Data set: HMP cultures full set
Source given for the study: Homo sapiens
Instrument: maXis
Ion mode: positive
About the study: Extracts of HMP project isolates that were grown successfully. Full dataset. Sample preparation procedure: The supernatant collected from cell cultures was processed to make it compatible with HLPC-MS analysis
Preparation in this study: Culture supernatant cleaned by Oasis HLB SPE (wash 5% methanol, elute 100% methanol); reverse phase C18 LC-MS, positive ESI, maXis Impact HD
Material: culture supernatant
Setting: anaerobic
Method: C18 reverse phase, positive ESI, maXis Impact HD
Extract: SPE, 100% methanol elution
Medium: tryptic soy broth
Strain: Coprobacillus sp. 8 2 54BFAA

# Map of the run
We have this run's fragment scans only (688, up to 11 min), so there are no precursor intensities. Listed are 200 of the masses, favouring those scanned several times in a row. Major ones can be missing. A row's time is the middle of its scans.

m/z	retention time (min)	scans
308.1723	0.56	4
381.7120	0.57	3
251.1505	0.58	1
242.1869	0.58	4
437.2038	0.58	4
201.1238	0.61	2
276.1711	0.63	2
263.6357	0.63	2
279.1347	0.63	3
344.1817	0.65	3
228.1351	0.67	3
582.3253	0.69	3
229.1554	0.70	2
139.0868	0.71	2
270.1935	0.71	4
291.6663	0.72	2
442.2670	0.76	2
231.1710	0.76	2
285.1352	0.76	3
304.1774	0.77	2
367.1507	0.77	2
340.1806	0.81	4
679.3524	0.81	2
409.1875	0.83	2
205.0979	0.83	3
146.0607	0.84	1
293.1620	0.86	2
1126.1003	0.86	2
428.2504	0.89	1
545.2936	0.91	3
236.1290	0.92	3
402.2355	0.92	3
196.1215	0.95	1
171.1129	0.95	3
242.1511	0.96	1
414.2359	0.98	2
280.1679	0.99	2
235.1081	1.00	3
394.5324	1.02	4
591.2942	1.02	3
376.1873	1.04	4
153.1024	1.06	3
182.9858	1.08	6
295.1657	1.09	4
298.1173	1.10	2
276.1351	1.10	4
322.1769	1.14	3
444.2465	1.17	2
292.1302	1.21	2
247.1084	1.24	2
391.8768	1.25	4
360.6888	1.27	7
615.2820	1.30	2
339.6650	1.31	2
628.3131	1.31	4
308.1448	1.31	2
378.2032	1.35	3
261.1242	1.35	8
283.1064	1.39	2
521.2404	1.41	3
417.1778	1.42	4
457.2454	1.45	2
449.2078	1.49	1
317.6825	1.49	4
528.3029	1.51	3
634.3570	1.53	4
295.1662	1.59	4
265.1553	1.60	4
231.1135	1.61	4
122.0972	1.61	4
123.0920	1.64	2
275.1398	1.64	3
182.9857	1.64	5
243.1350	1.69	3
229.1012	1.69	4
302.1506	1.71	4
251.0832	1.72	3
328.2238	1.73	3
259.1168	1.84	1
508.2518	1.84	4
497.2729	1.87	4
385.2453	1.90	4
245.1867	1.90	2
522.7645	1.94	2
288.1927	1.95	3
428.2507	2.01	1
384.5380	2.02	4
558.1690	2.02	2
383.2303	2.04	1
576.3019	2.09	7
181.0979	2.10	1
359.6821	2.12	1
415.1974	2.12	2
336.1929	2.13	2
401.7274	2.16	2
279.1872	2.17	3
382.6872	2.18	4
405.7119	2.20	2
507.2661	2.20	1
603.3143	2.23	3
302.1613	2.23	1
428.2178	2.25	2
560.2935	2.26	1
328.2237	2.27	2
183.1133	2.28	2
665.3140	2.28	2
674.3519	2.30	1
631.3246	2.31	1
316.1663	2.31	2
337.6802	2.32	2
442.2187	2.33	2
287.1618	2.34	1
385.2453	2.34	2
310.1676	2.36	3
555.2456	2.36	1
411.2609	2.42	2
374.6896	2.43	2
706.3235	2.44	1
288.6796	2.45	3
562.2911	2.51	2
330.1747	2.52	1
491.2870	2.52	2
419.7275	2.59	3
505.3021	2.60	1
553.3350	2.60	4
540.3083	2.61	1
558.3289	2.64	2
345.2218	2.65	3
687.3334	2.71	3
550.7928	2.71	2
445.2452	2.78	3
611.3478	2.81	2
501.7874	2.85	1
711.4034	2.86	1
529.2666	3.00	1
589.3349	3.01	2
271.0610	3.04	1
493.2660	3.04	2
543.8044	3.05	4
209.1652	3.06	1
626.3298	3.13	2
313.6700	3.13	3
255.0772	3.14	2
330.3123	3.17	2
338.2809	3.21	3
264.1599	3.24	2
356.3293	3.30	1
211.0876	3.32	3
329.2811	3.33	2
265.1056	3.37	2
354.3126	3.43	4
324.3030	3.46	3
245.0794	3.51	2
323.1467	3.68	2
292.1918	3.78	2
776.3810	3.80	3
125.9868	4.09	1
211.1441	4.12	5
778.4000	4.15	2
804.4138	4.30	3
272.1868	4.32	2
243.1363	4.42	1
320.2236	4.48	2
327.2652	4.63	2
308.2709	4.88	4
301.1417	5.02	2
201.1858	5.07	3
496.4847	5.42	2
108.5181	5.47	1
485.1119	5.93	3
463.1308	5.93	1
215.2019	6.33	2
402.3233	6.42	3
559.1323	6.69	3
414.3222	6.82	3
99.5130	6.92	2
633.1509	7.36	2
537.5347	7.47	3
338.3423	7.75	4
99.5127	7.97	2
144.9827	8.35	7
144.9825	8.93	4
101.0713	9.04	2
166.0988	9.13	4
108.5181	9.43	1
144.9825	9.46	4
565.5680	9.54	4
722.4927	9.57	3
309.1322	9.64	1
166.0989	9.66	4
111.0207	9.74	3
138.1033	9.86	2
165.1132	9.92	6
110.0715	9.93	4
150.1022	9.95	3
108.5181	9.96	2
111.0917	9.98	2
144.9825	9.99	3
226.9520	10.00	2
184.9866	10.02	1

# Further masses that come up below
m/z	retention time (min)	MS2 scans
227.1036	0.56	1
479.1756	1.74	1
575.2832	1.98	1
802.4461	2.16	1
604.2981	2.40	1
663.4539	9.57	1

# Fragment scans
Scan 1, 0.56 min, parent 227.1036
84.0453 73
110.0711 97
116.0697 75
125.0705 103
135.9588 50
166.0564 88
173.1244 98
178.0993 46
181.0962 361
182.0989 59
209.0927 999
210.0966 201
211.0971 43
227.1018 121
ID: [M+H]+ of C10H14N2O4; a weak lead is Cyclo(Pro-Glu), O=C(O)CCC1NC(=O)C2CCCN2C1=O or something close to it.
Peak assignments: 227.1018 C10H15N2O4+ precursor; 209.0927 C10H13N2O3+; 181.0962 C9H13N2O2+; 125.0705 C6H9N2O+; 116.0697 C5H10NO2+; 84.0453 C4H6NO+

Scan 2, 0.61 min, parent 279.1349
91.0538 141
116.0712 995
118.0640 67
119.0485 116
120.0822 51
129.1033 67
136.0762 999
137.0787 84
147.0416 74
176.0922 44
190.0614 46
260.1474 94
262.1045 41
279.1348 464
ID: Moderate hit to tyrosyl-proline, NC(Cc1ccc(O)cc1)C(=O)N1CCCC1C(=O)O; C14H18N2O4 as [M+H]+. The formula is firmer than the structure. Compound class: Organic acids and derivatives / Carboxylic acids and derivatives.
Peak assignments: 279.1348 C14H19N2O4+ precursor; 136.0762 C8H10NO+; 119.0485 C8H7O+; 116.0712 C5H10NO2+; 91.0538 C7H7+

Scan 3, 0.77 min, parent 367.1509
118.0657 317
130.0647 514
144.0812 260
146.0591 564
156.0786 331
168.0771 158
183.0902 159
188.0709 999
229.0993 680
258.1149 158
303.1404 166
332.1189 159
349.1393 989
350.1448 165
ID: Likely 1-beta-D-Glucopyranosyl-L-tryptophan, NC(Cc1cn(C2OC(CO)C(O)C(O)C2O)c2ccccc12)C(=O)O or a close isomer (C17H22N2O7, [M+H]+).
Peak assignments: 349.1393 C17H21N2O6+; 188.0709 C11H10NO2+; 183.0902 C12H11N2+; 168.0771 C9H12O3+•; 146.0591 C9H8NO+; 144.0812 C10H10N+; 130.0647 C9H8N+; 118.0657 C8H8N+
Possible structures for C17H22N2O7 [M+H]+ (probability): 1-beta-D-Glucopyranosyl-L-tryptophan, NC(Cc1cn(C2OC(CO)C(O)C(O)C2O)c2ccccc12)C(=O)O: 0.19; Tryptophan 2-C-mannoside, NC(Cc1c(C2OC(CO)C(O)C(O)C2O)[nH]c2ccccc12)C(=O)O: 0.11; not listed: 0.70

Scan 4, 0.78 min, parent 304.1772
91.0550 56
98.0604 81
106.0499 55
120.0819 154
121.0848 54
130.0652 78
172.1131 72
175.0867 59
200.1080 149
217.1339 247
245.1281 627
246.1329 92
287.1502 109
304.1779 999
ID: Likely N=C(N)NCCCC1NC(=O)C(Cc2ccccc2)NC1=O or a close isomer (C15H21N5O2, [M+H]+). Likely class: Carboxylic acids and derivatives.
Peak assignments: 304.1779 C15H22N5O2+ precursor; 287.1502 C15H19N4O2+; 245.1281 C14H17N2O2+; 217.1339 C13H17N2O+; 175.0867 C10H11N2O+; 130.0652 C9H8N+; 98.0604 C5H8NO+; 91.0550 C7H7+

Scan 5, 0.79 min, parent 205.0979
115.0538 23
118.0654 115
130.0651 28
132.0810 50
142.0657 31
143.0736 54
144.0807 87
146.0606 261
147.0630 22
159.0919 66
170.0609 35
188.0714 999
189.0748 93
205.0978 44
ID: C11H12N2O2, seen as [M+H]+. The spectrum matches Tryptophan, NC(Cc1c[nH]c2ccccc12)C(=O)O (MSI level 2). Ambiguous: O=C(O)CNCc1c[nH]c2ccccc12 fits too. Class: Organoheterocyclic compounds / Indoles and derivatives.
Peak assignments: 205.0978 C11H13N2O2+ precursor; 188.0714 C11H10NO2+; 159.0919 C10H11N2+; 146.0606 C9H8NO+; 144.0807 C10H10N+; 142.0657 C10H8N+; 132.0810 C9H10N+; 130.0651 C9H8N+; 118.0654 C8H8N+; 115.0538 C9H7+

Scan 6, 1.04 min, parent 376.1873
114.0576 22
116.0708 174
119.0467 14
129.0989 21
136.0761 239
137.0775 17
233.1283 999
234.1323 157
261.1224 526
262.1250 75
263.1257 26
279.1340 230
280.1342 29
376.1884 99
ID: Likely Pro-Tyr-Pro, O=C(NC(Cc1ccc(O)cc1)C(=O)N1CCCC1C(=O)O)C1CCCN1 or a close isomer (C19H25N3O5, [M+H]+).
Peak assignments: 376.1884 C19H26N3O5+ precursor; 279.1340 C14H19N2O4+; 261.1224 C14H17N2O3+; 233.1283 C13H17N2O2+; 136.0761 C8H10NO+; 116.0708 C5H10NO2+

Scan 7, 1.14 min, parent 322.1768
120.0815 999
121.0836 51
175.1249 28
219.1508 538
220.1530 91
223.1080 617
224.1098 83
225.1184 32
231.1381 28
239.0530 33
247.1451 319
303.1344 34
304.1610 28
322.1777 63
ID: Likely Val-Phe-Gly, CC(C)C(N)C(=O)NC(Cc1ccccc1)C(=O)NCC(=O)O or a close isomer (C16H23N3O4, [M+H]+). Likely class: Polypeptides.
Peak assignments: 322.1777 C16H24N3O4+ precursor; 247.1451 C14H19N2O2+; 223.1080 C11H15N2O3+; 120.0815 C8H10N+

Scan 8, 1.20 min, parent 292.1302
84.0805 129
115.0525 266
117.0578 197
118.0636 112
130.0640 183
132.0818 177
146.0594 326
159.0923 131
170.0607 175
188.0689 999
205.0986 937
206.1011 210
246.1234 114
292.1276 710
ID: Likely NC(CO)C(=O)NC(Cc1c[nH]c2ccccc12)C(=O)O or a close isomer (C14H17N3O4, [M+H]+). Likely class: Carboxylic acids and derivatives.
Peak assignments: 292.1276 C14H18N3O4+ precursor; 246.1234 C13H16N3O2+; 188.0689 C11H10NO2+; 170.0607 C11H8NO+; 159.0923 C10H11N2+; 146.0594 C9H8NO+; 130.0640 C9H8N+; 118.0636 C8H8N+; 117.0578 C8H7N+•; 84.0805 C5H10N+

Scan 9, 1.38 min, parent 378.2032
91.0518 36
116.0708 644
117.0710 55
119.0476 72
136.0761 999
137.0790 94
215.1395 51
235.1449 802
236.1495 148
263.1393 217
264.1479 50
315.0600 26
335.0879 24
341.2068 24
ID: Likely Tyr-Val-Pro, CC(C)C(NC(=O)C(N)Cc1ccc(O)cc1)C(=O)N1CCCC1C(=O)O or a close isomer (C19H27N3O5, [M+H]+). Likely class: Carboxylic acids and derivatives.
Peak assignments: 264.1479 C17H18N3+; 263.1393 C14H19N2O3+; 235.1449 C13H19N2O2+; 215.1395 C10H19N2O3+; 136.0761 C8H10NO+; 116.0708 C5H10NO2+

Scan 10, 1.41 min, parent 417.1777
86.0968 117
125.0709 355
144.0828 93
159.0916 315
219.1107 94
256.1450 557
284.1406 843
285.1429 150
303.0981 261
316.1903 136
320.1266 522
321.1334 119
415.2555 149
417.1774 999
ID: Likely O=C(O)CC(NC(=O)C(Cc1c[nH]c2ccccc12)NC(=O)C1CCCN1)C(=O)O or a close isomer (C20H24N4O6, [M+H]+).
Peak assignments: 417.1774 C20H25N4O6+ precursor; 316.1903 C17H24N4O2+•; 303.0981 C15H15N2O5+; 219.1107 C12H15N2O2+; 159.0916 C10H11N2+; 125.0709 C6H9N2O+; 86.0968 C5H12N+

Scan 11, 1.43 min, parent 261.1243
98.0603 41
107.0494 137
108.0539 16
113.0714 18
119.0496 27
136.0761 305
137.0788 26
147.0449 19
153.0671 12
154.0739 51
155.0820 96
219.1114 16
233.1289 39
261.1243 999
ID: Tentative: cyclo(tyrosyl-prolyl) (C14H16N2O3, [M+H]+), O=C1C(Cc2ccc(O)cc2)N=C(O)C2CCCN12, or a close isomer. Compound class: Organic acids and derivatives / Carboxylic acids and derivatives.
Peak assignments: 261.1243 C14H17N2O3+ precursor; 233.1289 C13H17N2O2+; 155.0820 C7H11N2O2+; 154.0739 C7H10N2O2+•; 136.0761 C8H10NO+; 119.0496 C8H7O+; 113.0714 C5H9N2O+; 107.0494 C7H7O+; 98.0603 C5H8NO+

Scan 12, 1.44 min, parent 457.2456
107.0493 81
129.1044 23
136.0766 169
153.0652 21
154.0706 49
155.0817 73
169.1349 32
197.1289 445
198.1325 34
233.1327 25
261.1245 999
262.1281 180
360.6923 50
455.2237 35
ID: [M+H]+ of C24H32N4O5; a weak lead is Mabetailiamide, CC(C)C1NC(=O)C2CCCN2C(=O)C(Cc2ccc(O)cc2)NC(=O)C2CCCN2C1=O or something close to it. Likely class: Carboxylic acids and derivatives.
Peak assignments: 197.1289 C10H17N2O2+; 155.0817 C7H11N2O2+; 154.0706 C4H12NO5+; 107.0493 C7H7O+

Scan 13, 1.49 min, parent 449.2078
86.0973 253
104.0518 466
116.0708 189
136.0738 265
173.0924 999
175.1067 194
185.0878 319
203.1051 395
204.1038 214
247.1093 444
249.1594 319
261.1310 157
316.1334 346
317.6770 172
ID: [M+H]+ of C18H32N4O7S; a weak lead is CSCCC(NC(=O)C(NC(=O)C(N)C(C)O)C(C)O)C(=O)N1CCCC1C(=O)O or something close to it. This scan alone may not settle the call.
Peak assignments: 249.1594 C14H21N2O2+; 247.1093 C10H19N2O3S+; 204.1038 C9H18NO2S+; 203.1051 C13H15O2+; 175.1067 C7H15N2O3+; 173.0924 C7H13N2O3+; 116.0708 C5H10NO2+; 104.0518 C4H10NS+; 86.0973 C5H12N+
Possible structures for C18H32N4O7S [M+H]+ (probability): CSCCC(NC(=O)C(NC(=O)C(N)C(C)O)C(C)O)C(=O)N1CCCC1C(=O)O: 0.21; not listed: 0.79

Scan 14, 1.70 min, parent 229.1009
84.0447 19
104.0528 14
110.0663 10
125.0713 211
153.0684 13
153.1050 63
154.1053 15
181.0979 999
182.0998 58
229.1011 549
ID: [M+H]+ of C10H16N2O2S; a weak lead is cyclo(methionylpropyl), CSCCC1NC(=O)C2CCCN2C1=O or something close to it.
Peak assignments: 229.1011 C10H17N2O2S+ precursor; 181.0979 C9H13N2O2+; 125.0713 C6H9N2O+

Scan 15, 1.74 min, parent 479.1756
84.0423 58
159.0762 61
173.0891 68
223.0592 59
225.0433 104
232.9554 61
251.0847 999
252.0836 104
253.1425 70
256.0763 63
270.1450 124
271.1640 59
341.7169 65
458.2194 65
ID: Elutes with scan 14, and the two masses fit one molecule, C10H16N2O2S, as [M+H]+ there and [2M+Na]+ here. [2M+Na]+ of C10H16N2O2S; a weak lead is cyclo(methionylpropyl), CSCCC1NC(=O)C2CCCN2C1=O or something close to it. Another ion of the same compound would help confirm this.
Peak assignments: 173.0891 C5H14N2NaO3+; 159.0762 C6H11N2O3+; 84.0423 C2H7NNaO+

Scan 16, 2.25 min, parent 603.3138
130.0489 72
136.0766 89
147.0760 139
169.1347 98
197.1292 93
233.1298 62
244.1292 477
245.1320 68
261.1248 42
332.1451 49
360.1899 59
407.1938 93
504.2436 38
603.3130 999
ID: Likely CC(C)C(N)C(=O)N1CCCC1C(=O)NC(Cc1ccc(O)cc1)C(=O)N1CCCC1C(=O)NC(CCC(N)=O)C(=O)O or a close isomer (C29H42N6O8, [M+H]+). Likely class: Polypeptides.
Peak assignments: 603.3130 C29H43N6O8+ precursor; 504.2436 C24H34N5O7+; 360.1899 C19H26N3O4+; 332.1451 C13H22N3O7+; 244.1292 C10H18N3O4+; 197.1292 C10H17N2O2+; 147.0760 C5H11N2O3+; 130.0489 C5H8NO3+

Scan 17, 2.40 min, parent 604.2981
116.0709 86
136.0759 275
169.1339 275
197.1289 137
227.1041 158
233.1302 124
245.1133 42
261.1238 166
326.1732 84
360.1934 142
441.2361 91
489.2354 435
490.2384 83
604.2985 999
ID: Likely beta-casochemotide-1, CC(C)C(NC(=O)C1CCCN1C(=O)C(N)Cc1ccc(O)cc1)C(=O)NC(CCC(=O)O)C(=O)N1CCCC1C(=O)O or a close isomer (C29H41N5O9, [M+H]+). Likely class: Polypeptides.
Peak assignments: 604.2985 C29H42N5O9+ precursor; 326.1732 C20H24NO3+; 261.1238 C14H17N2O3+; 245.1133 C10H17N2O5+; 233.1302 C18H17+; 227.1041 C13H13N3O+•; 197.1289 C10H17N2O2+; 169.1339 C9H17N2O+; 136.0759 C8H10NO+; 116.0709 C5H10NO2+

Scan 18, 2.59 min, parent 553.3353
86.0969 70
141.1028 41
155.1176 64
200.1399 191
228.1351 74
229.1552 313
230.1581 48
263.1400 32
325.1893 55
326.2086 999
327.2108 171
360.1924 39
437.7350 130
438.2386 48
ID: [M+H]+ of C26H44N6O7; a weak lead is CCC(C)C(NC(=O)C(N)CC(N)=O)C(=O)N1CCCC1C(=O)N1CCCC1C(=O)NC(CC(C)C)C(=O)O or something close to it. Likely class: Polypeptides.
Peak assignments: 438.2386 C25H32N3O4+; 229.1552 C11H21N2O3+; 155.1176 C8H15N2O+; 141.1028 C7H13N2O+; 86.0969 C5H12N+

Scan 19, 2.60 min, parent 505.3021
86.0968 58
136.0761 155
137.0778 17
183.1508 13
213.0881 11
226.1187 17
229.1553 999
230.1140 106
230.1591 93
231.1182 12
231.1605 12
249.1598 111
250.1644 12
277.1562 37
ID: [M+H]+ of C26H40N4O6; a weak lead is CCC(C)C(NC(=O)C1CCCN1C(=O)C(NC(=O)C(N)Cc1ccc(O)cc1)C(C)CC)C(=O)O or something close to it. Likely class: Polypeptides.
Peak assignments: 249.1598 C14H21N2O2+; 229.1553 C11H21N2O3+; 136.0761 C8H10NO+; 86.0968 C5H12N+
Possible structures for C26H40N4O6 [M+H]+ (probability): CCC(C)C(NC(=O)C1CCCN1C(=O)C(NC(=O)C(N)Cc1ccc(O)cc1)C(C)CC)C(=O)O: 0.38; CCC(C)C(NC(=O)C1CCCN1C(=O)C(CC(C)C)NC(=O)C(N)Cc1ccc(O)cc1)C(=O)O (in silico): 0.03; CCC(C)C(NC(=O)C(N)Cc1ccc(O)cc1)C(=O)N1CCCC1C(=O)NC(CC(C)C)C(=O)O (in silico): 0.03; not listed: 0.56

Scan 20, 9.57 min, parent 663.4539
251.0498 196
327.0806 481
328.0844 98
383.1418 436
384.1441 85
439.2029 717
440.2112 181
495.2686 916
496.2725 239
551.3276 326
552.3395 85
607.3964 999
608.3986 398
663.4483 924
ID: Likely Tris(2,4-di-tert-butylphenyl)phosphate, CC(C)(C)c1ccc(OP(=O)(Oc2ccc(C(C)(C)C)cc2C(C)(C)C)Oc2ccc(C(C)(C)C)cc2C(C)(C)C)c(C(C)(C)C)c1 (C42H63O4P, [M+H]+).

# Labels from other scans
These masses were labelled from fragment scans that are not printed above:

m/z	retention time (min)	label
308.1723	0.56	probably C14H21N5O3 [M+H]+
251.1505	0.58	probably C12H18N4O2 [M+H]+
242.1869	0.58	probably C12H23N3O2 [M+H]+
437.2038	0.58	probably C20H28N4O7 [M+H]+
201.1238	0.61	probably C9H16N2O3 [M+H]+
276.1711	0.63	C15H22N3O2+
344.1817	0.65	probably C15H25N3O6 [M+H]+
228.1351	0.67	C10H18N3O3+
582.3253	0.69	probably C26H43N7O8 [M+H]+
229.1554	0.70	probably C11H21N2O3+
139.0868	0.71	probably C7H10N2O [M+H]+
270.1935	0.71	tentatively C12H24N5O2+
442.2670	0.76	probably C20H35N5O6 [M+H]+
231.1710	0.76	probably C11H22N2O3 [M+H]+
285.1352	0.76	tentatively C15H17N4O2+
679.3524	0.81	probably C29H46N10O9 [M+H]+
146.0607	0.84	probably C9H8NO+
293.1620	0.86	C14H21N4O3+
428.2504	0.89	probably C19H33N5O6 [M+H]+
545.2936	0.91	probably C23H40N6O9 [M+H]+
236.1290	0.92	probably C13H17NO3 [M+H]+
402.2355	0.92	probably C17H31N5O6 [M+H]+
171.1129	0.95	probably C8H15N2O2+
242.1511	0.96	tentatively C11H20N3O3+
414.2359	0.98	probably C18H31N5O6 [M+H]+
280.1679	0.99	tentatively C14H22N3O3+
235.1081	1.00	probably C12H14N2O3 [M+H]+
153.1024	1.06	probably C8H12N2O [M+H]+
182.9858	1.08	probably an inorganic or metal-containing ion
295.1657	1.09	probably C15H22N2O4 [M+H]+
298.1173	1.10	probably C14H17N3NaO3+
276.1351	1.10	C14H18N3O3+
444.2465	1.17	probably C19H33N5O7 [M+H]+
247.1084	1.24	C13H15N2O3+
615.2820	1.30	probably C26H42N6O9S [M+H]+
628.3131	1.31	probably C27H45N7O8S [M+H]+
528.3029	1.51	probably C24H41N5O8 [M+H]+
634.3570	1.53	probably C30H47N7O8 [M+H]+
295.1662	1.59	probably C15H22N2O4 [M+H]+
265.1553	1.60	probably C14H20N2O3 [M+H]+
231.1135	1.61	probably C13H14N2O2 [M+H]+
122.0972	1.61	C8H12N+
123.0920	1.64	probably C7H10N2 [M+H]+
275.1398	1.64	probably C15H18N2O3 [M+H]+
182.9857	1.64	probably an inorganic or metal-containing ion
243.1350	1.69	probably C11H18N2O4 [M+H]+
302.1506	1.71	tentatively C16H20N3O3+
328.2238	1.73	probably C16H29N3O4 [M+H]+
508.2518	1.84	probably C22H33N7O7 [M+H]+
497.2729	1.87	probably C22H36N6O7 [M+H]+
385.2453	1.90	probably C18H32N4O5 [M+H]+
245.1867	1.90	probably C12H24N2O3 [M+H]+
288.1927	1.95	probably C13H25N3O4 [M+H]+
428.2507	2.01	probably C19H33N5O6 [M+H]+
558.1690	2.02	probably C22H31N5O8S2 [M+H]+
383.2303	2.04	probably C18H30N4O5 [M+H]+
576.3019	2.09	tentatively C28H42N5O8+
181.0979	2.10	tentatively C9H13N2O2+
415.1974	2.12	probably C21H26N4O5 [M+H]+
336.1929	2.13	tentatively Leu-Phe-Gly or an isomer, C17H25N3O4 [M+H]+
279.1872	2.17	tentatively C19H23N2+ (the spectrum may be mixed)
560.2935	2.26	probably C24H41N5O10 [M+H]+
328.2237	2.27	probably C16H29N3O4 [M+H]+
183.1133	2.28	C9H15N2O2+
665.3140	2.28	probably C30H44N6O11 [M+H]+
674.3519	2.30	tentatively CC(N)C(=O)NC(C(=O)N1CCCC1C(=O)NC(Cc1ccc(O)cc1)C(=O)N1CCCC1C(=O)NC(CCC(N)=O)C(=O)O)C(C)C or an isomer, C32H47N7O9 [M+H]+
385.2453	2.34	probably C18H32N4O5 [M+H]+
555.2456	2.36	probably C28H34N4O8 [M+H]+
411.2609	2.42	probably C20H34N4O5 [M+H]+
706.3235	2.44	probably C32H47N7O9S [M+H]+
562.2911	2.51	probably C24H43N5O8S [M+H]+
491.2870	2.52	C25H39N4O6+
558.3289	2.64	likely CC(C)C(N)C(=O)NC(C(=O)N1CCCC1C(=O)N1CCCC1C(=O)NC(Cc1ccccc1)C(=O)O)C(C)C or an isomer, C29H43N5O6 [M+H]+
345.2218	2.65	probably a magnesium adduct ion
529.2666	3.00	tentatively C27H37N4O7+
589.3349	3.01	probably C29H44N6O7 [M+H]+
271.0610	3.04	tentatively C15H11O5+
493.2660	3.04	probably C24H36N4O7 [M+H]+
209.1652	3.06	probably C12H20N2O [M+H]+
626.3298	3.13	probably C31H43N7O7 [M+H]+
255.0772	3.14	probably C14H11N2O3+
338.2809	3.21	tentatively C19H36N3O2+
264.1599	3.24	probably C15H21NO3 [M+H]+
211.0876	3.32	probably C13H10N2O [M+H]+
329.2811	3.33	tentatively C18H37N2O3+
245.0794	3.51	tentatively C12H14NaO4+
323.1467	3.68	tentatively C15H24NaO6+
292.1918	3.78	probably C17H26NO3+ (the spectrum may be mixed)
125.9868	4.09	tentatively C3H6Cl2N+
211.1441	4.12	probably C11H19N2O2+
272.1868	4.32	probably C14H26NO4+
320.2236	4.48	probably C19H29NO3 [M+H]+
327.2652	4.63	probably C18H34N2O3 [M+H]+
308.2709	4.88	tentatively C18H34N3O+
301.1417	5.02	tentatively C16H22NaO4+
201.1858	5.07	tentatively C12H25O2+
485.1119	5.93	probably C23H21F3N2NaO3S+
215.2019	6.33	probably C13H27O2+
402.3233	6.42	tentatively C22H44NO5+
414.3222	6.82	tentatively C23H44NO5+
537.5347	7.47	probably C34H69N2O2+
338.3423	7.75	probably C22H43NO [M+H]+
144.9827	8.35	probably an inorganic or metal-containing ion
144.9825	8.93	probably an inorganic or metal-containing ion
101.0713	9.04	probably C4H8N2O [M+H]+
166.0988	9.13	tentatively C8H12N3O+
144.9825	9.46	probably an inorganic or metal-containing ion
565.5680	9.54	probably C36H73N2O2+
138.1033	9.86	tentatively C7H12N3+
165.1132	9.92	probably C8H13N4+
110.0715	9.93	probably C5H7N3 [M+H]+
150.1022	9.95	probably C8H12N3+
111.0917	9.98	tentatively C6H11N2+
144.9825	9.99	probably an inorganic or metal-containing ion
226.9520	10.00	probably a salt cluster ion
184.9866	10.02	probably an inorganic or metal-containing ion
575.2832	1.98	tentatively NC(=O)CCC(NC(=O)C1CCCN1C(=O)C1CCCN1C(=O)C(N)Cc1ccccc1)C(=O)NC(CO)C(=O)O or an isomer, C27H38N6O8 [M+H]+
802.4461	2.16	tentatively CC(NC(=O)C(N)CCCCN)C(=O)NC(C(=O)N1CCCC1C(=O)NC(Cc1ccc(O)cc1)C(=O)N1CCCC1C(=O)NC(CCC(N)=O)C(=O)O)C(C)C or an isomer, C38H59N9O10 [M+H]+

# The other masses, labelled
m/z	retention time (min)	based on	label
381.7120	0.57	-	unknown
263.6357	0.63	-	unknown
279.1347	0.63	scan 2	tentatively tyrosyl-proline or an isomer, C14H18N2O4 [M+H]+
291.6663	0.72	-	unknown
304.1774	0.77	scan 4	likely N=C(N)NCCCC1NC(=O)C(Cc2ccccc2)NC1=O or an isomer, C15H21N5O2 [M+H]+
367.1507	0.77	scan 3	likely 1-beta-D-Glucopyranosyl-L-tryptophan or an isomer, C17H22N2O7 [M+H]+
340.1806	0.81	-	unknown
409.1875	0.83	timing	probably [2M+H]+ of the molecule that gives 205.0979 (putatively Tryptophan or an isomer)
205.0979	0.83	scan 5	putatively Tryptophan or an isomer, C11H12N2O2 [M+H]+
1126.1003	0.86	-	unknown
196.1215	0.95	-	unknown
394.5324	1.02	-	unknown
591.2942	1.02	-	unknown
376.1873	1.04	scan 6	likely Pro-Tyr-Pro or an isomer, C19H25N3O5 [M+H]+
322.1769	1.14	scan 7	likely Val-Phe-Gly or an isomer, C16H23N3O4 [M+H]+
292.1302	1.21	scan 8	likely NC(CO)C(=O)NC(Cc1c[nH]c2ccccc12)C(=O)O or an isomer, C14H17N3O4 [M+H]+
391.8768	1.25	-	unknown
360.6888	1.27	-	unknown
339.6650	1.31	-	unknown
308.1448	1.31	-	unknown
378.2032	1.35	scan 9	likely Tyr-Val-Pro or an isomer, C19H27N3O5 [M+H]+
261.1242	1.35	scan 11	tentatively cyclo(tyrosyl-prolyl) or an isomer, C14H16N2O3 [M+H]+
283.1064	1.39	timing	probably [M+Na]+ of the molecule that gives 261.1242 (tentatively cyclo(tyrosyl-prolyl) or an isomer)
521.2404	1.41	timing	probably [2M+H]+ of the molecule that gives 261.1242 (tentatively cyclo(tyrosyl-prolyl) or an isomer)
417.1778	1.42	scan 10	likely O=C(O)CC(NC(=O)C(Cc1c[nH]c2ccccc12)NC(=O)C1CCCN1)C(=O)O or an isomer, C20H24N4O6 [M+H]+
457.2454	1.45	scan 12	tentatively Mabetailiamide or an isomer, C24H32N4O5 [M+H]+
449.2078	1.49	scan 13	tentatively CSCCC(NC(=O)C(NC(=O)C(N)C(C)O)C(C)O)C(=O)N1CCCC1C(=O)O or an isomer, C18H32N4O7S [M+H]+
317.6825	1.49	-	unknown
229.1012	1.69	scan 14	tentatively cyclo(methionylpropyl) or an isomer, C10H16N2O2S [M+H]+
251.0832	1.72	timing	probably [M+Na]+ of the molecule that gives 229.1012 (tentatively cyclo(methionylpropyl) or an isomer)
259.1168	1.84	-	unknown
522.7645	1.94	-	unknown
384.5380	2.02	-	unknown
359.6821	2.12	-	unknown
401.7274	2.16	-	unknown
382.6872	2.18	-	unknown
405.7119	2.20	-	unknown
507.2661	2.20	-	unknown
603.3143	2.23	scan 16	likely CC(C)C(N)C(=O)N1CCCC1C(=O)NC(Cc1ccc(O)cc1)C(=O)N1CCCC1C(=O)NC(CCC(N)=O)C(=O)O or an isomer, C29H42N6O8 [M+H]+
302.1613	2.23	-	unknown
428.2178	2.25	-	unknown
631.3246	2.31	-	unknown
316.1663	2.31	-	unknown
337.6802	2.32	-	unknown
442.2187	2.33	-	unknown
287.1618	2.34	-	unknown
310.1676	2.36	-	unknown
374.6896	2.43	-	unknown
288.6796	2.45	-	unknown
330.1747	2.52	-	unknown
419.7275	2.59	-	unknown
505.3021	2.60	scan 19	tentatively CCC(C)C(NC(=O)C1CCCN1C(=O)C(NC(=O)C(N)Cc1ccc(O)cc1)C(C)CC)C(=O)O or an isomer, C26H40N4O6 [M+H]+
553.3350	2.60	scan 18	tentatively CCC(C)C(NC(=O)C(N)CC(N)=O)C(=O)N1CCCC1C(=O)N1CCCC1C(=O)NC(CC(C)C)C(=O)O or an isomer, C26H44N6O7 [M+H]+
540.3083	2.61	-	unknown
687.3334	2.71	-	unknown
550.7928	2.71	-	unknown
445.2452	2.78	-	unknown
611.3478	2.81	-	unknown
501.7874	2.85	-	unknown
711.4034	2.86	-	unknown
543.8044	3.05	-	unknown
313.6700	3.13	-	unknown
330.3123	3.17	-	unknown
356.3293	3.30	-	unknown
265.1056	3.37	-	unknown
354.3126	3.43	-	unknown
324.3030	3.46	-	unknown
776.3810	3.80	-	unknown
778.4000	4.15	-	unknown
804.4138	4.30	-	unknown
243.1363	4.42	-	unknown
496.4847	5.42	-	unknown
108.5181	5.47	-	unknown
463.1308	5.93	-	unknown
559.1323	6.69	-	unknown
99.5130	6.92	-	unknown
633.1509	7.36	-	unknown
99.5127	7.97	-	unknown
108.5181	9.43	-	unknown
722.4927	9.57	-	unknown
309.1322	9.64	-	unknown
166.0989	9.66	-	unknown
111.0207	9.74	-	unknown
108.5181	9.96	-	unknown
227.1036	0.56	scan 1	tentatively Cyclo(Pro-Glu) or an isomer, C10H14N2O4 [M+H]+
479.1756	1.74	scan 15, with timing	probably [2M+Na]+ of the molecule that gives 229.1012 (tentatively cyclo(methionylpropyl) or an isomer)
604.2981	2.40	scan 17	likely beta-casochemotide-1 or an isomer, C29H41N5O9 [M+H]+
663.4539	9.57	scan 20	likely Tris(2,4-di-tert-butylphenyl)phosphate, C42H63O4P [M+H]+, usually a lab contaminant

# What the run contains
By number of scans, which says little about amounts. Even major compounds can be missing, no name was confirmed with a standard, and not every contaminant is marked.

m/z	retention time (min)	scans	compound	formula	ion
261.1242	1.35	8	tentatively cyclo(tyrosyl-prolyl) or an isomer	C14H16N2O3	[M+H]+
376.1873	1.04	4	likely Pro-Tyr-Pro or an isomer	C19H25N3O5	[M+H]+
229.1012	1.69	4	tentatively cyclo(methionylpropyl) or an isomer	C10H16N2O2S	[M+H]+
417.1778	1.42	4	likely O=C(O)CC(NC(=O)C(Cc1c[nH]c2ccccc12)NC(=O)C1CCCN1)C(=O)O or an isomer	C20H24N4O6	[M+H]+
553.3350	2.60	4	tentatively CCC(C)C(NC(=O)C(N)CC(N)=O)C(=O)N1CCCC1C(=O)N1CCCC1C(=O)NC(CC(C)C)C(=O)O or an isomer	C26H44N6O7	[M+H]+
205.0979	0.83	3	putatively Tryptophan or an isomer	C11H12N2O2	[M+H]+
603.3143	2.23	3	likely CC(C)C(N)C(=O)N1CCCC1C(=O)NC(Cc1ccc(O)cc1)C(=O)N1CCCC1C(=O)NC(CCC(N)=O)C(=O)O or an isomer	C29H42N6O8	[M+H]+
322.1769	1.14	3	likely Val-Phe-Gly or an isomer	C16H23N3O4	[M+H]+
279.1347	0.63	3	tentatively tyrosyl-proline or an isomer	C14H18N2O4	[M+H]+
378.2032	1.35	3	likely Tyr-Val-Pro or an isomer	C19H27N3O5	[M+H]+
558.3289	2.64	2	likely CC(C)C(N)C(=O)NC(C(=O)N1CCCC1C(=O)N1CCCC1C(=O)NC(Cc1ccccc1)C(=O)O)C(C)C or an isomer	C29H43N5O6	[M+H]+
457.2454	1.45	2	tentatively Mabetailiamide or an isomer	C24H32N4O5	[M+H]+
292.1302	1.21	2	likely NC(CO)C(=O)NC(Cc1c[nH]c2ccccc12)C(=O)O or an isomer	C14H17N3O4	[M+H]+
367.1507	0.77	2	likely 1-beta-D-Glucopyranosyl-L-tryptophan or an isomer	C17H22N2O7	[M+H]+
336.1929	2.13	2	tentatively Leu-Phe-Gly or an isomer	C17H25N3O4	[M+H]+
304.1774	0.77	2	likely N=C(N)NCCCC1NC(=O)C(Cc2ccccc2)NC1=O or an isomer	C15H21N5O2	[M+H]+
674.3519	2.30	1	tentatively CC(N)C(=O)NC(C(=O)N1CCCC1C(=O)NC(Cc1ccc(O)cc1)C(=O)N1CCCC1C(=O)NC(CCC(N)=O)C(=O)O)C(C)C or an isomer	C32H47N7O9	[M+H]+
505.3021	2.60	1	tentatively CCC(C)C(NC(=O)C1CCCN1C(=O)C(NC(=O)C(N)Cc1ccc(O)cc1)C(C)CC)C(=O)O or an isomer	C26H40N4O6	[M+H]+
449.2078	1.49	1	tentatively CSCCC(NC(=O)C(NC(=O)C(N)C(C)O)C(C)O)C(=O)N1CCCC1C(=O)O or an isomer	C18H32N4O7S	[M+H]+
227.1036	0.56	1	tentatively Cyclo(Pro-Glu) or an isomer	C10H14N2O4	[M+H]+
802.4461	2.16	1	tentatively CC(NC(=O)C(N)CCCCN)C(=O)NC(C(=O)N1CCCC1C(=O)NC(Cc1ccc(O)cc1)C(=O)N1CCCC1C(=O)NC(CCC(N)=O)C(=O)O)C(C)C or an isomer	C38H59N9O10	[M+H]+
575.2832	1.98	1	tentatively NC(=O)CCC(NC(=O)C1CCCN1C(=O)C1CCCN1C(=O)C(N)Cc1ccccc1)C(=O)NC(CO)C(=O)O or an isomer	C27H38N6O8	[M+H]+
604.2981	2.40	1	likely beta-casochemotide-1 or an isomer	C29H41N5O9	[M+H]+
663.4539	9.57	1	likely Tris(2,4-di-tert-butylphenyl)phosphate, usually a lab contaminant	C42H63O4P	[M+H]+